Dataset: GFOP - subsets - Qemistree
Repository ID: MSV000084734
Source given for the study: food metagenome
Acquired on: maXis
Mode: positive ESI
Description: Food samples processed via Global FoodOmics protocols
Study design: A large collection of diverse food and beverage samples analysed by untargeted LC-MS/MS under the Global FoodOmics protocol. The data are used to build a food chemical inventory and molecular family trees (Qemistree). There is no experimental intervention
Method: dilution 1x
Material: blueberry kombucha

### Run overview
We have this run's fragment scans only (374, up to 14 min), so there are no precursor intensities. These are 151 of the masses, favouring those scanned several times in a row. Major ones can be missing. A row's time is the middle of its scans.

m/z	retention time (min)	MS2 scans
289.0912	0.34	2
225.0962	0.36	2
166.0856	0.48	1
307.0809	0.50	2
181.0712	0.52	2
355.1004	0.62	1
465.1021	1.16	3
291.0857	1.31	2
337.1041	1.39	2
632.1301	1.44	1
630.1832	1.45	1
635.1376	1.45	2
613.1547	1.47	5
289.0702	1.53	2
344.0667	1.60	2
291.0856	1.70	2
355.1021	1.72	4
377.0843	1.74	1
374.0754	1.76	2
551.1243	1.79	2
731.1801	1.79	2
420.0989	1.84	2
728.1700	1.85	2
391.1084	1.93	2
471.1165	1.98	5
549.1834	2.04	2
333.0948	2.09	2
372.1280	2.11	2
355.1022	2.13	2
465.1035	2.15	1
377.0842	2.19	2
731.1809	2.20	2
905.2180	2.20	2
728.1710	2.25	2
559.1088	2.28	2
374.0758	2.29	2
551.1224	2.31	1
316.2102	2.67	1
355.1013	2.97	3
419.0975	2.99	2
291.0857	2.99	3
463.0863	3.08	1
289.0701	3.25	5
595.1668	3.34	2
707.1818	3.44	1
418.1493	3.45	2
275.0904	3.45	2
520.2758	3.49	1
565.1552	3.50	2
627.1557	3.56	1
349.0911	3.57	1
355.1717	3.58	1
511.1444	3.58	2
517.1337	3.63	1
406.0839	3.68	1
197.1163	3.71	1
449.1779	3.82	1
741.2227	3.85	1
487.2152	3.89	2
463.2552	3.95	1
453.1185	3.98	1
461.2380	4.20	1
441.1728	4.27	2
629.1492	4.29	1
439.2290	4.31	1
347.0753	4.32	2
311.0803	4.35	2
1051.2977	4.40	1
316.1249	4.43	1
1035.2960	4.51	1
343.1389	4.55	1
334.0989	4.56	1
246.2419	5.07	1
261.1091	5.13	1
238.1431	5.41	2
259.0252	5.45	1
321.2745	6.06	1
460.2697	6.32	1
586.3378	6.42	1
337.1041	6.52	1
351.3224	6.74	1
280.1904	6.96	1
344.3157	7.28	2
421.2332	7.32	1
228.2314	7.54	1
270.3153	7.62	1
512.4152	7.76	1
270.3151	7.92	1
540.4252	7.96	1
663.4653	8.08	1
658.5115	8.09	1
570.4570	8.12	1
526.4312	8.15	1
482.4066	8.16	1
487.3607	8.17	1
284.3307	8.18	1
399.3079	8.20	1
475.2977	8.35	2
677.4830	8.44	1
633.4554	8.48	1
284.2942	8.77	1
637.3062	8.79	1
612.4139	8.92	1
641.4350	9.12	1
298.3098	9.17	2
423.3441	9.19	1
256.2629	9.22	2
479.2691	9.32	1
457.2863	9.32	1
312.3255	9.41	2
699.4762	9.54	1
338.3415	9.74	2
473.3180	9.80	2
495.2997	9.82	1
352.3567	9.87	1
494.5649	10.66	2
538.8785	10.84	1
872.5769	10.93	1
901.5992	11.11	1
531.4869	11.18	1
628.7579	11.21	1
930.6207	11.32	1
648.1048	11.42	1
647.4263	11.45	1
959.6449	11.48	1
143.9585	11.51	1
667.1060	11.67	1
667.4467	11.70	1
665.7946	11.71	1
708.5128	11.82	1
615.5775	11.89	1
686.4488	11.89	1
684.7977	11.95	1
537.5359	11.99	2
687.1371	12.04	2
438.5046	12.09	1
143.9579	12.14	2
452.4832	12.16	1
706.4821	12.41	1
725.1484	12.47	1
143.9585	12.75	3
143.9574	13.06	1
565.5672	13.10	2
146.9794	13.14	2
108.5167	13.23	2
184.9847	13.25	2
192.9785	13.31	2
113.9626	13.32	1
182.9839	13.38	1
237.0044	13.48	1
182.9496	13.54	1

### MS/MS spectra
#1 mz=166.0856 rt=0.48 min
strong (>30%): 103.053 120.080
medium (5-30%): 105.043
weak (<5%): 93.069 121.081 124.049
Phenylalanine, C9H11NO2, [M+H]+, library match (level 2). SMILES NC(Cc1ccccc1)C(=O)O.
Peak assignments:
- 120.080 = C8H10N+ phenylalanine immonium
- 103.053 = C8H7+ (loss of CH5NO2)
- 93.069 = C7H9+ (loss of C2H3NO2)

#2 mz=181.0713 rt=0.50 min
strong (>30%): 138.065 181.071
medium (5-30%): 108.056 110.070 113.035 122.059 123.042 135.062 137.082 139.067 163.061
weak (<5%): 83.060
Neutral formula C7H8N4O2 ([M+H]+); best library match Theobromine, SMILES Cn1cnc2c1c(=O)[nH]c(=O)n2C. Regioisomers cannot be ruled out by MS2.
Peak assignments:
- 181.071 = C7H9N4O2+ precursor
- 163.061 = C7H7N4O+ (loss of H2O)
- 138.065 = C6H8N3O+ (loss of HNCO)
- 137.082 = C6H9N4+ (loss of CO2)
- 113.035 = C4H5N2O2+ (loss of C3H4N2)
- 110.070 = C5H8N3+ (loss of C2HNO2)
- 108.056 = C5H6N3+ (loss of C2H3NO2)
- 83.060 = C4H7N2+ (loss of C3H2N2O2)

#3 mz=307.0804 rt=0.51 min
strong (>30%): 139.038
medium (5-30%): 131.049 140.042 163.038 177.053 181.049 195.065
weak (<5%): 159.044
Neutral formula C15H14O7 ([M+H]+); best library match Epigallocatechin, SMILES Oc1cc(O)c2c(c1)OC(c1cc(O)c(O)c(O)c1)C(O)C2. Class: Phenylpropanoids and polyketides > Flavonoids.
Peak assignments:
- 195.065 = C10H11O4+
- 181.049 = C9H9O4+
- 177.053 = C10H9O3+
- 163.038 = C9H7O3+
- 139.038 = C7H7O3+

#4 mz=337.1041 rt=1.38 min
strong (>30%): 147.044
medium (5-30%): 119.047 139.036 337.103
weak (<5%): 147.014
[M+Na]+ of C18H18O5, probably Diethylene glycol dibenzoate, O=C(OCCOCCOC(=O)c1ccccc1)c1ccccc1. Another ion of the same compound would help confirm this.
Peak assignments:
- 337.103 = C18H18NaO5+ precursor
- 147.044 = C9H7O2+
- 139.036 = C5H8NaO3+
- 119.047 = C6H8NaO+

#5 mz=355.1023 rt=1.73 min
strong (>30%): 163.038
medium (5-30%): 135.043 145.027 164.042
[M+H]+, C16H18O9, O=C(C=Cc1ccc(O)c(O)c1)OC1CC(O)(C(=O)O)CC(O)C1O, Chlorogenic Acid [level 2] The isomer Cryptochlorogenic acid (O=C(C=Cc1ccc(O)c(O)c1)OC1C(O)CC(O)(C(=O)O)CC1O) fits about as well. (Organooxygen compounds).
Peak assignments:
- 163.038 = C9H7O3+
- 145.027 = C9H5O2+
- 135.043 = C8H7O2+

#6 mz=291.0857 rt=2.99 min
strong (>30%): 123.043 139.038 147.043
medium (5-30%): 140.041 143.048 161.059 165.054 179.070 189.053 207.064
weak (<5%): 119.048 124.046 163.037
Neutral formula C15H14O6 ([M+H]+); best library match epicatechin, SMILES Oc1cc(O)c2c(c1)OC(c1ccc(O)c(O)c1)C(O)C2. The spectrum does not separate it from 3`,4,4`,5,7-Pentahydroxyflavan (Oc1cc(O)c2c(c1)OC(c1ccc(O)c(O)c1)CC2O). (Phenylpropanoids and polyketides > Flavonoids).
Peak assignments:
- 207.064 = C11H11O4+ (loss of C4H4O2)
- 189.053 = C11H9O3+
- 179.070 = C10H11O3+
- 165.054 = C9H9O3+
- 163.037 = C9H7O3+
- 161.059 = C10H9O2+
- 147.043 = C9H7O2+
- 143.048 = C10H7O+
- 139.038 = C7H7O3+
- 123.043 = C7H7O2+
- 119.048 = C8H7O+

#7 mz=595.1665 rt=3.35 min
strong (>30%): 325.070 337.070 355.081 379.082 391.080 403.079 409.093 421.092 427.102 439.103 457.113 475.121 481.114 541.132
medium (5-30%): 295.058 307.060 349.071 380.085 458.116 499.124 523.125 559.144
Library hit: Vicenin 2; C27H30O15; [M+H]+; OC1C(O)C(CO)OC(c2c(O)c(C3OC(CO)C(O)C(O)C3O)c3oc(-c4ccc(O)cc4)cc(=O)c3c2O)C1O. Ambiguous: 5,7-dihydroxy-3-(4-hydroxyphenyl)-6,8-bis[3,4,5-trihydroxy-6-(hydroxymethyl)oxan-2-yl]chromen-4-one (O=c1c(-c2ccc(O)cc2)coc2c(C3OC(CO)C(O)C(O)C3O)c(O)c(C3OC(CO)C(O)C(O)C3O)c(O)c12) fits too.
Peak assignments:
- 559.144 = C27H27O13+ (loss of 2 H2O)
- 541.132 = C27H25O12+ (loss of 3 H2O)
- 499.124 = C25H23O11+
- 481.114 = C18H25O15+
- 475.121 = C23H23O11+
- 439.103 = C16H23O14+
- 421.092 = C16H21O13+
- 409.093 = C15H21O13+
- 379.082 = C14H19O12+
- 355.081 = C19H15O7+
- 337.070 = C19H13O6+
- 325.070 = C18H13O6+
- 307.060 = C18H11O5+
- 295.058 = C17H11O5+

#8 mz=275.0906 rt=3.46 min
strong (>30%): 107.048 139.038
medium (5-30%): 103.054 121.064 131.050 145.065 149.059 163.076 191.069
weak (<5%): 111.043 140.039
Neutral formula C15H14O5 ([M+H]+); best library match Afzelechin, SMILES c1cc(C2Oc3cc(O)cc(O)c3CC2O)ccc1O.
Peak assignments:
- 191.069 = C11H11O3+ (loss of C4H4O2)
- 149.059 = C9H9O2+
- 139.038 = C7H7O3+
- 121.064 = C8H9O+
- 111.043 = C6H7O2+
- 107.048 = C7H7O+ hydroxybenzyl
- 103.054 = C8H7+

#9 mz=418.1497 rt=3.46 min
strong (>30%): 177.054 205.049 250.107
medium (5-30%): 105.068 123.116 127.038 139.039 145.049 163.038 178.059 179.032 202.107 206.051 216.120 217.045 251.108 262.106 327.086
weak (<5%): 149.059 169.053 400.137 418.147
C21H23NO8, [M+H]+: N-ethyl-2-pyrrolidinone substituted flavan-3-ols (three hydroxy groups on B-ring) or an isomer (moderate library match). CCN1C(=O)CCC1c1c(O)cc(O)c2c1OC(c1cc(O)c(O)c(O)c1)C(O)C2. Class: Flavonoids.
Peak assignments:
- 418.147 = C21H24NO8+ precursor
- 250.107 = C13H16NO4+
- 205.049 = C11H9O4+
- 177.054 = C10H9O3+
- 163.038 = C9H7O3+
- 139.039 = C7H7O3+

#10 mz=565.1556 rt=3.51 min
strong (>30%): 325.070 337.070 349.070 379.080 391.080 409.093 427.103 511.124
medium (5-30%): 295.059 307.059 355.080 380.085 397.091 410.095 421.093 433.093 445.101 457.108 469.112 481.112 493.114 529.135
[M+H]+ of Isoschaftoside (C26H28O14); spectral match. OC1C(c2c(O)c(C3OC(CO)C(O)C(O)C3O)c3oc(-c4ccc(O)cc4)cc(=O)c3c2O)OCC(O)C1O The spectrum does not separate it from Schaftoside (O=c1cc(-c2ccc(O)cc2)oc2c(C3OCC(O)C(O)C3O)c(O)c(C3OC(CO)C(O)C(O)C3O)c(O)c12). Compound class: Flavonoids.
Peak assignments:
- 511.124 = C26H23O11+ (loss of 3 H2O)
- 493.114 = C26H21O10+
- 481.112 = C25H21O10+
- 421.093 = C16H21O13+
- 409.093 = C15H21O13+
- 397.091 = C21H17O8+
- 355.080 = C19H15O7+
- 337.070 = C19H13O6+
- 325.070 = C18H13O6+
- 307.059 = C18H11O5+
- 295.059 = C17H11O5+

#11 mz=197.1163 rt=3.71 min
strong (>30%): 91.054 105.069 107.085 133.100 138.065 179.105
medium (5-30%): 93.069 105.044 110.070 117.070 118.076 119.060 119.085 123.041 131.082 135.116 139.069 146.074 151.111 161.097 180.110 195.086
[M+H]+ of C11H16O3, probably Loliolide, CC1(C)CC(O)CC2(C)OC(=O)C=C12.
Peak assignments:
- 179.105 = C11H15O2+ (loss of H2O)
- 151.111 = C10H15O+ (loss of CH2O2)
- 135.116 = C10H15+ (loss of CH2O3)
- 133.100 = C10H13+ (loss of CH2O2 + H2O)
- 119.085 = C9H11+ (loss of C2H6O3)
- 107.085 = C8H11+ (loss of C3H6O3)
- 105.069 = C8H9+ (loss of C3H8O3)
- 93.069 = C7H9+
- 91.054 = C7H7+
Ranked candidates for C11H16O3 [M+H]+:
- Loliolide, CC1(C)CC(O)CC2(C)OC(=O)C=C12 85%
- something else 15%

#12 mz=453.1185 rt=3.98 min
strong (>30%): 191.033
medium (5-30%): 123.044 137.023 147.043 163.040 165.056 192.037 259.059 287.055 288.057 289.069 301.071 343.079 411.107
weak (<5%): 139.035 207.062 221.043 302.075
[M+H]+ of C24H20O9; best candidate, uncertain: Cinchonain-Ib, O=C1CC(c2ccc(O)c(O)c2)c2c(cc(O)c3c2OC(c2ccc(O)c(O)c2)C(O)C3)O1.
Peak assignments:
- 411.107 = C22H19O8+ (loss of C2H2O)
- 343.079 = C18H15O7+
- 301.071 = C16H13O6+
- 289.069 = C15H13O6+
- 287.055 = C15H11O6+
- 259.059 = C14H11O5+
- 221.043 = C11H9O5+
- 191.033 = C10H7O4+
- 147.043 = C9H7O2+
- 137.023 = C7H5O3+
- 123.044 = C7H7O2+
Ranked candidates for C24H20O9 [M+H]+:
- Cinchonain-Ib, O=C1CC(c2ccc(O)c(O)c2)c2c(cc(O)c3c2OC(c2ccc(O)c(O)c2)C(O)C3)O1 65%
- cinchonain Id, O=C1CC(c2ccc(O)c(O)c2)c2c(O)cc3c(c2O1)CC(O)C(c1ccc(O)c(O)c1)O3 5%
- O=C1CC(c2ccc(O)c(O)c2)c2c(cc3c(c2O)CC(O)C(c2ccc(O)c(O)c2)O3)O1 4%
- something else 26%

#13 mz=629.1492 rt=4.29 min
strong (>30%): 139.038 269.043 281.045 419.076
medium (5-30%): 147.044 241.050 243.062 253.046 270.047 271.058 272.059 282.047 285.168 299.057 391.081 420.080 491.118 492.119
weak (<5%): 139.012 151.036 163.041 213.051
Tentatively O=C(C=Cc1cc(O)c(O)c2c(=O)c(O)cc(C3Oc4cc(O)cc(O)c4CC3O)cc12)OC1CC(O)(C(=O)O)CC(O)C1O or a related isomer (C30H28O15, [M+H]+).
Peak assignments:
- 491.118 = C23H23O12+
- 391.081 = C22H15O7+
- 299.057 = C9H15O11+
- 281.045 = C16H9O5+
- 271.058 = C15H11O5+
- 269.043 = C15H9O5+
- 253.046 = C15H9O4+
- 243.062 = C14H11O4+
- 147.044 = C9H7O2+
- 139.038 = C7H7O3+
Ranked candidates for C30H28O15 [M+H]+:
- O=C(C=Cc1cc(O)c(O)c2c(=O)c(O)cc(C3Oc4cc(O)cc(O)c4CC3O)cc12)OC1CC(O)(C(=O)O)CC(O)C1O 21%
- something else 79%

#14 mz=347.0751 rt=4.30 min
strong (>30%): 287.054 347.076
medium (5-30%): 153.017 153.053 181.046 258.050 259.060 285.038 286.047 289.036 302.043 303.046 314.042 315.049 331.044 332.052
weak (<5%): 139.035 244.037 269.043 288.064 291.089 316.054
[M+H]+ of C17H14O8. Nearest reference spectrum Syringetin, COc1cc(-c2oc3cc(O)cc(O)c3c(=O)c2O)cc(OC)c1O; the fit is partial, so an isomer is as likely. Class: Phenylpropanoids and polyketides > Flavonoids.
Peak assignments:
- 347.076 = C17H15O8+ precursor
- 331.044 = C16H11O8+ (loss of CH4)
- 315.049 = C16H11O7+ (loss of CH4O)
- 303.046 = C15H11O7+ (loss of C2H4O)
- 287.054 = C15H11O6+ (loss of C2H4O2)
- 285.038 = C15H9O6+ (loss of C2H6O2)
- 269.043 = C15H9O5+ (loss of C2H6O3)
- 259.060 = C14H11O5+ (loss of C3H4O3)
- 153.053 = C8H9O3+
- 153.017 = C7H5O4+

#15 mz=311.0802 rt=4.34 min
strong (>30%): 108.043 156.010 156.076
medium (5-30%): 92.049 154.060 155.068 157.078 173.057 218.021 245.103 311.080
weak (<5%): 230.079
[M+H]+ of C12H14N4O4S, probably Sulfadimethoxine, COc1cc(NS(=O)(=O)c2ccc(N)cc2)nc(OC)n1. Likely class: Benzene and substituted derivatives.
Peak assignments:
- 311.080 = C12H15N4O4S+ precursor
- 245.103 = C12H13N4O2+ (loss of H2O2S)
- 218.021 = C6H8N3O4S+ (loss of C6H7N)
- 156.076 = C6H10N3O2+
- 156.010 = C6H6NO2S+
- 154.060 = C6H8N3O2+
- 108.043 = C6H6NO+
- 92.049 = C6H6N+
Ranked candidates for C12H14N4O4S [M+H]+:
- Sulfadimethoxine, COc1cc(NS(=O)(=O)c2ccc(N)cc2)nc(OC)n1 79%
- sulphamoprine, COc1cc(OC)nc(NS(=O)(=O)c2ccc(N)cc2)n1 9%
- Sulfadoxine, COc1ncnc(NS(=O)(=O)c2ccc(N)cc2)c1OC 5%
- something else 7%

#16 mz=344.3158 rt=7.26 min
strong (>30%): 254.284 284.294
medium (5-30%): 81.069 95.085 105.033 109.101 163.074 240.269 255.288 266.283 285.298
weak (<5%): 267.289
Tentatively the lipid Cer 20:0;O2 (C20H41NO3, [M+H]+).
Peak assignments:
- 284.294 = C18H38NO+ (loss of C2H4O2)
- 266.283 = C18H36N+ (loss of C2H6O3)
- 254.284 = C17H36N+ (loss of C3H6O3)
- 240.269 = C16H34N+
- 109.101 = C8H13+
- 95.085 = C7H11+
- 81.069 = C6H9+

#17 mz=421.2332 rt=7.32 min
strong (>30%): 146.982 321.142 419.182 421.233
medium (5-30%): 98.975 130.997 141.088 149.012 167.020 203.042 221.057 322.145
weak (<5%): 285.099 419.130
Best structure, with high confidence: Tri(butoxyethyl)phosphate, CCCCOCCOP(=O)(OCCOCCCC)OCCOCCCC (C18H39O7P, [M+Na]+). Likely class: Organic phosphoric acids and derivatives.
Peak assignments:
- 421.233 = C18H39NaO7P+ precursor
- 321.142 = C12H27NaO6P+
- 203.042 = C6H13NaO4P+
- 141.088 = C6H14NaO2+
Ranked candidates for C18H39O7P [M+Na]+:
- Tri(butoxyethyl)phosphate, CCCCOCCOP(=O)(OCCOCCCC)OCCOCCCC 91%
- something else 9%

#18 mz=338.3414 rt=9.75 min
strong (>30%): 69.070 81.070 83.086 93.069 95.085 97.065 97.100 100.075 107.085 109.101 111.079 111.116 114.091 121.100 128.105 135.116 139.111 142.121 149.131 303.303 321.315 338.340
[M+H]+ of FA 22:1 amide, C22H43NO; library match, given at the level the spectrum supports.
Peak assignments:
- 338.340 = C22H44NO+ precursor
- 321.315 = C22H41O+ (loss of NH3)
- 303.303 = C22H39+ (loss of H2O + NH3)
- 149.131 = C11H17+
- 142.121 = C8H16NO+
- 139.111 = C9H15O+
- 135.116 = C10H15+
- 128.105 = C7H14NO+
- 121.100 = C9H13+
- 114.091 = C6H12NO+
- 111.116 = C8H15+
- 111.079 = C7H11O+
- 109.101 = C8H13+
- 107.085 = C8H11+
- 100.075 = C5H10NO+
- 97.100 = C7H13+
- 97.065 = C6H9O+
- 95.085 = C7H11+
- 93.069 = C7H9+
- 83.086 = C6H11+
- 81.070 = C6H9+
- 69.070 = C5H9+

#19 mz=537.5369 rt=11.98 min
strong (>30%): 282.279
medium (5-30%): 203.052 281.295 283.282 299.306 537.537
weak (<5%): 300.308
Tentatively N-[2-(hexadecanoylamino)ethyl]hexadecanamide, CCCCCCCCCCCCCCCC(=O)NCCNC(=O)CCCCCCCCCCCCCCC or a related isomer (C34H68N2O2, [M+H]+). Likely class: Fatty Acyls.
Peak assignments:
- 537.537 = C34H69N2O2+ precursor
- 299.306 = C18H39N2O+
- 282.279 = C18H36NO+
- 281.295 = C18H37N2+

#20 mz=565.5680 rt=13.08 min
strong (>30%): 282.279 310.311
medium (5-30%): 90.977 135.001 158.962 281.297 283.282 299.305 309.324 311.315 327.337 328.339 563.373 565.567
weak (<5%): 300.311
Likely N-[2-(hexadecanoylamino)ethyl]octadecanamide, CCCCCCCCCCCCCCCCCC(=O)NCCNC(=O)CCCCCCCCCCCCCCC or a close isomer (C36H72N2O2, [M+H]+).
Peak assignments:
- 565.567 = C36H73N2O2+ precursor
- 327.337 = C20H43N2O+
- 310.311 = C20H40NO+
- 309.324 = C20H41N2+
- 299.305 = C18H39N2O+
- 282.279 = C18H36NO+

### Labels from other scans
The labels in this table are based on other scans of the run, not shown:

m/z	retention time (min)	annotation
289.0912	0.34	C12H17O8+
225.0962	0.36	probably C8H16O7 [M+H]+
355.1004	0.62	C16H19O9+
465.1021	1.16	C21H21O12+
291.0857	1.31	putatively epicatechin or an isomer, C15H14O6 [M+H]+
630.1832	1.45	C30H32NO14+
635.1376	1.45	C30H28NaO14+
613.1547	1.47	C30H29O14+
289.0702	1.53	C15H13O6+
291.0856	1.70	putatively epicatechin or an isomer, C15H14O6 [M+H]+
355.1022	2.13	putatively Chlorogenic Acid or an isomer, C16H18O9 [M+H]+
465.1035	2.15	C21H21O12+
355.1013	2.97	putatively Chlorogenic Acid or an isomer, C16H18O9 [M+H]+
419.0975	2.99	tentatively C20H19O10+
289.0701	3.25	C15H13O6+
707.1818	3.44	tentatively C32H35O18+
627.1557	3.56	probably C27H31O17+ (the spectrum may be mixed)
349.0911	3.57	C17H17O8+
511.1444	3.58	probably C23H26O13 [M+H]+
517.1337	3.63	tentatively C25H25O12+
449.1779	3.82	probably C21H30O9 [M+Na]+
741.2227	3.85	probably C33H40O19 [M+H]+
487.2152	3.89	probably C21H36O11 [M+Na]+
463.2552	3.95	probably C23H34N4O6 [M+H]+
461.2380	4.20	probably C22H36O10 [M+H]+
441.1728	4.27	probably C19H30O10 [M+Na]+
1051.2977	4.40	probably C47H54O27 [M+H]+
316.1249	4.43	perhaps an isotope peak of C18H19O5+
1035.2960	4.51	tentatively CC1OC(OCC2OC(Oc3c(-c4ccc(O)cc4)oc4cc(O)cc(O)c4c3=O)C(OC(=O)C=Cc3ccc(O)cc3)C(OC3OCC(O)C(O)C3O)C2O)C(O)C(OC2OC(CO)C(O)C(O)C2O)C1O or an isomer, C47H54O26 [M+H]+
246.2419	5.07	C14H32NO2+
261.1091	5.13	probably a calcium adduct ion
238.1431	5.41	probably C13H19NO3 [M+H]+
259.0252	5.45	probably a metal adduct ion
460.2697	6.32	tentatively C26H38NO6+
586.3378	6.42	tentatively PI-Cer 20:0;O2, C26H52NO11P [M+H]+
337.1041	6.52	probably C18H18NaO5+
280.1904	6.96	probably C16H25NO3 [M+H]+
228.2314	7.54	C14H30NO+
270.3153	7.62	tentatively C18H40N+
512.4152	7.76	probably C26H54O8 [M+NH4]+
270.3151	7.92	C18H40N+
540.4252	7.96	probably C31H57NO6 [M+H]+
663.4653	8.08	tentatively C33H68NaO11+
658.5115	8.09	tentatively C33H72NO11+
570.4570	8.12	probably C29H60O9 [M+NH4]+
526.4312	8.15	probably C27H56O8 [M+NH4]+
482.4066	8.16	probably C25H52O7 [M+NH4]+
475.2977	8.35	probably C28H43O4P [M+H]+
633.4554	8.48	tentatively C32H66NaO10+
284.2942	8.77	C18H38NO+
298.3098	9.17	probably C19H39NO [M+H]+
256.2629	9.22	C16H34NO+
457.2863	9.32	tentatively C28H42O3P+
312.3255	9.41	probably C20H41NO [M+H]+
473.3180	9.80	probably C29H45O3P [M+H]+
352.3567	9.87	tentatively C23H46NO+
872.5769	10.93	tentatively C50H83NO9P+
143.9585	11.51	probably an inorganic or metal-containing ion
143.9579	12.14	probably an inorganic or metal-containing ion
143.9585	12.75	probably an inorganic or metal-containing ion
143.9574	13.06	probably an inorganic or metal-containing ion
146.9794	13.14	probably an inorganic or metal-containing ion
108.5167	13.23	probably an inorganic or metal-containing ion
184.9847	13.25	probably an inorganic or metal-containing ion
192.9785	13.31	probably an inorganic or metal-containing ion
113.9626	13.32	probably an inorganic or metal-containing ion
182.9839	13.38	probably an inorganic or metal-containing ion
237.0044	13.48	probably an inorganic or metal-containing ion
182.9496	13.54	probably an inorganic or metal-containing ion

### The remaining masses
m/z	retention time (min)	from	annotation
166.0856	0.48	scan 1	putatively Phenylalanine, C9H11NO2 [M+H]+
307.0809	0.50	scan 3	putatively Epigallocatechin, C15H14O7 [M+H]+
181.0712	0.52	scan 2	putatively Theobromine, C7H8N4O2 [M+H]+
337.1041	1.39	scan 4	likely Diethylene glycol dibenzoate, C18H18O5 [M+Na]+, usually a lab contaminant
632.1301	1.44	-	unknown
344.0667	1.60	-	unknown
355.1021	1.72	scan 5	putatively Chlorogenic Acid or an isomer, C16H18O9 [M+H]+
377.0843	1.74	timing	probably [M+Na]+ of the molecule that gives 355.1021 (putatively Chlorogenic Acid or an isomer)
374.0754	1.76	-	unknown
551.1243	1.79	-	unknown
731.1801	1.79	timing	probably [2M+Na]+ of the molecule that gives 355.1021 (putatively Chlorogenic Acid or an isomer)
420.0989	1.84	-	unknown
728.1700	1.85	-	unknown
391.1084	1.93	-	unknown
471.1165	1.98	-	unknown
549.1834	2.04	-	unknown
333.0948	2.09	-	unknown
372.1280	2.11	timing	probably [M+NH4]+ of the molecule that gives 355.1022 (putatively Chlorogenic Acid or an isomer)
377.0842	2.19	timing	probably [M+Na]+ of the molecule that gives 355.1022 (putatively Chlorogenic Acid or an isomer)
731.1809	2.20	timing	probably [2M+Na]+ of the molecule that gives 355.1022 (putatively Chlorogenic Acid or an isomer)
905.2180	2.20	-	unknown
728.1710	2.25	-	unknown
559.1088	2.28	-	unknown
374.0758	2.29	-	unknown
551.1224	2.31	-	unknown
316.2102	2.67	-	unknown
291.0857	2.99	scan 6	putatively epicatechin or an isomer, C15H14O6 [M+H]+
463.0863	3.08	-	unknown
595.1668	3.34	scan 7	putatively Vicenin 2 or an isomer, C27H30O15 [M+H]+
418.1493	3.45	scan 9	tentatively N-ethyl-2-pyrrolidinone substituted flavan-3-ols (three hydroxy groups on B-ring) or an isomer, C21H23NO8 [M+H]+
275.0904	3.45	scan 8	putatively Afzelechin, C15H14O5 [M+H]+
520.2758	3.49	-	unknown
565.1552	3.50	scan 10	putatively Isoschaftoside or an isomer, C26H28O14 [M+H]+
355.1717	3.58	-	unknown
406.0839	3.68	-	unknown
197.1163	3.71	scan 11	likely Loliolide, C11H16O3 [M+H]+
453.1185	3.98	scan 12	tentatively Cinchonain-Ib, C24H20O9 [M+H]+
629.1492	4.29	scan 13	tentatively O=C(C=Cc1cc(O)c(O)c2c(=O)c(O)cc(C3Oc4cc(O)cc(O)c4CC3O)cc12)OC1CC(O)(C(=O)O)CC(O)C1O or an isomer, C30H28O15 [M+H]+
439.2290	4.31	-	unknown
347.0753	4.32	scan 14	tentatively Syringetin or an isomer, C17H14O8 [M+H]+
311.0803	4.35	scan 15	likely Sulfadimethoxine, C12H14N4O4S [M+H]+, often an added standard
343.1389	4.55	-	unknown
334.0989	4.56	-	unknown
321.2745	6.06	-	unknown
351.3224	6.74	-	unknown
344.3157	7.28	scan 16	tentatively Cer 20:0;O2, C20H41NO3 [M+H]+
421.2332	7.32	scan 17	Tri(butoxyethyl)phosphate, C18H39O7P [M+Na]+, usually a lab contaminant
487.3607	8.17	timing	probably [M+Na]+ of the molecule that gives 482.4066 (C25H52O7)
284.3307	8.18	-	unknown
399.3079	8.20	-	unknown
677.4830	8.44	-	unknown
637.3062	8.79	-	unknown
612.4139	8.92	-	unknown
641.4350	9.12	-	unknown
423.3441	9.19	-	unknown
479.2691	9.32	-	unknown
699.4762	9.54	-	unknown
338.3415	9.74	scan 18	putatively FA 22:1 amide, C22H43NO [M+H]+, usually a lab contaminant
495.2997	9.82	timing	probably [M+Na]+ of the molecule that gives 473.3180 (C29H45O3P)
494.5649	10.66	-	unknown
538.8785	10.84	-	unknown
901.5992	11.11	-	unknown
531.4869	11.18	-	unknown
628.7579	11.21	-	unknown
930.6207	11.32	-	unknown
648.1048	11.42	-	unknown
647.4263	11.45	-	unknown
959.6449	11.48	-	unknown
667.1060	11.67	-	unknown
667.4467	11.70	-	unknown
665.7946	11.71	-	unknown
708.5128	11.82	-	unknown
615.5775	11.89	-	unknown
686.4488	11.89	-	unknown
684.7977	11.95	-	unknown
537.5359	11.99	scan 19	tentatively N-[2-(hexadecanoylamino)ethyl]hexadecanamide or an isomer, C34H68N2O2 [M+H]+, usually a lab contaminant
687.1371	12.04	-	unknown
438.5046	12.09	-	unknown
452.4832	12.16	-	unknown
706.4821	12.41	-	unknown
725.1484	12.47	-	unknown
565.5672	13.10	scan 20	likely N-[2-(hexadecanoylamino)ethyl]octadecanamide or an isomer, C36H72N2O2 [M+H]+, usually a lab contaminant

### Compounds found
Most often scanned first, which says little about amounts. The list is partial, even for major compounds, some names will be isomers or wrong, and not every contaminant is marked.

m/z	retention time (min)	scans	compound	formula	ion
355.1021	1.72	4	putatively Chlorogenic Acid or an isomer	C16H18O9	[M+H]+
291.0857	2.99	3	putatively epicatechin or an isomer	C15H14O6	[M+H]+
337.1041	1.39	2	likely Diethylene glycol dibenzoate, usually a lab contaminant	C18H18O5	[M+Na]+
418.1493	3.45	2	tentatively N-ethyl-2-pyrrolidinone substituted flavan-3-ols (three hydroxy groups on B-ring) or an isomer	C21H23NO8	[M+H]+
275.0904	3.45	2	putatively Afzelechin	C15H14O5	[M+H]+
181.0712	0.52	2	putatively Theobromine	C7H8N4O2	[M+H]+
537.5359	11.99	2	tentatively N-[2-(hexadecanoylamino)ethyl]hexadecanamide or an isomer, usually a lab contaminant	C34H68N2O2	[M+H]+
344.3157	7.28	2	tentatively Cer 20:0;O2	C20H41NO3	[M+H]+
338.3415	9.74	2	putatively FA 22:1 amide, usually a lab contaminant	C22H43NO	[M+H]+
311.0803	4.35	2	likely Sulfadimethoxine, often an added standard	C12H14N4O4S	[M+H]+
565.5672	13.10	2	likely N-[2-(hexadecanoylamino)ethyl]octadecanamide or an isomer, usually a lab contaminant	C36H72N2O2	[M+H]+
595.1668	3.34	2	putatively Vicenin 2 or an isomer	C27H30O15	[M+H]+
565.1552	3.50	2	putatively Isoschaftoside or an isomer	C26H28O14	[M+H]+
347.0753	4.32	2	tentatively Syringetin or an isomer	C17H14O8	[M+H]+
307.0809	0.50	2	putatively Epigallocatechin	C15H14O7	[M+H]+
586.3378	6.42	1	tentatively PI-Cer 20:0;O2	C26H52NO11P	[M+H]+
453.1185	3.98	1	tentatively Cinchonain-Ib	C24H20O9	[M+H]+
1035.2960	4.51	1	tentatively CC1OC(OCC2OC(Oc3c(-c4ccc(O)cc4)oc4cc(O)cc(O)c4c3=O)C(OC(=O)C=Cc3ccc(O)cc3)C(OC3OCC(O)C(O)C3O)C2O)C(O)C(OC2OC(CO)C(O)C(O)C2O)C1O or an isomer	C47H54O26	[M+H]+
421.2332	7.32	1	Tri(butoxyethyl)phosphate, usually a lab contaminant	C18H39O7P	[M+Na]+
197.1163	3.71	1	likely Loliolide	C11H16O3	[M+H]+
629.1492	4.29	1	tentatively O=C(C=Cc1cc(O)c(O)c2c(=O)c(O)cc(C3Oc4cc(O)cc(O)c4CC3O)cc12)OC1CC(O)(C(=O)O)CC(O)C1O or an isomer	C30H28O15	[M+H]+
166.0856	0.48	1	putatively Phenylalanine	C9H11NO2	[M+H]+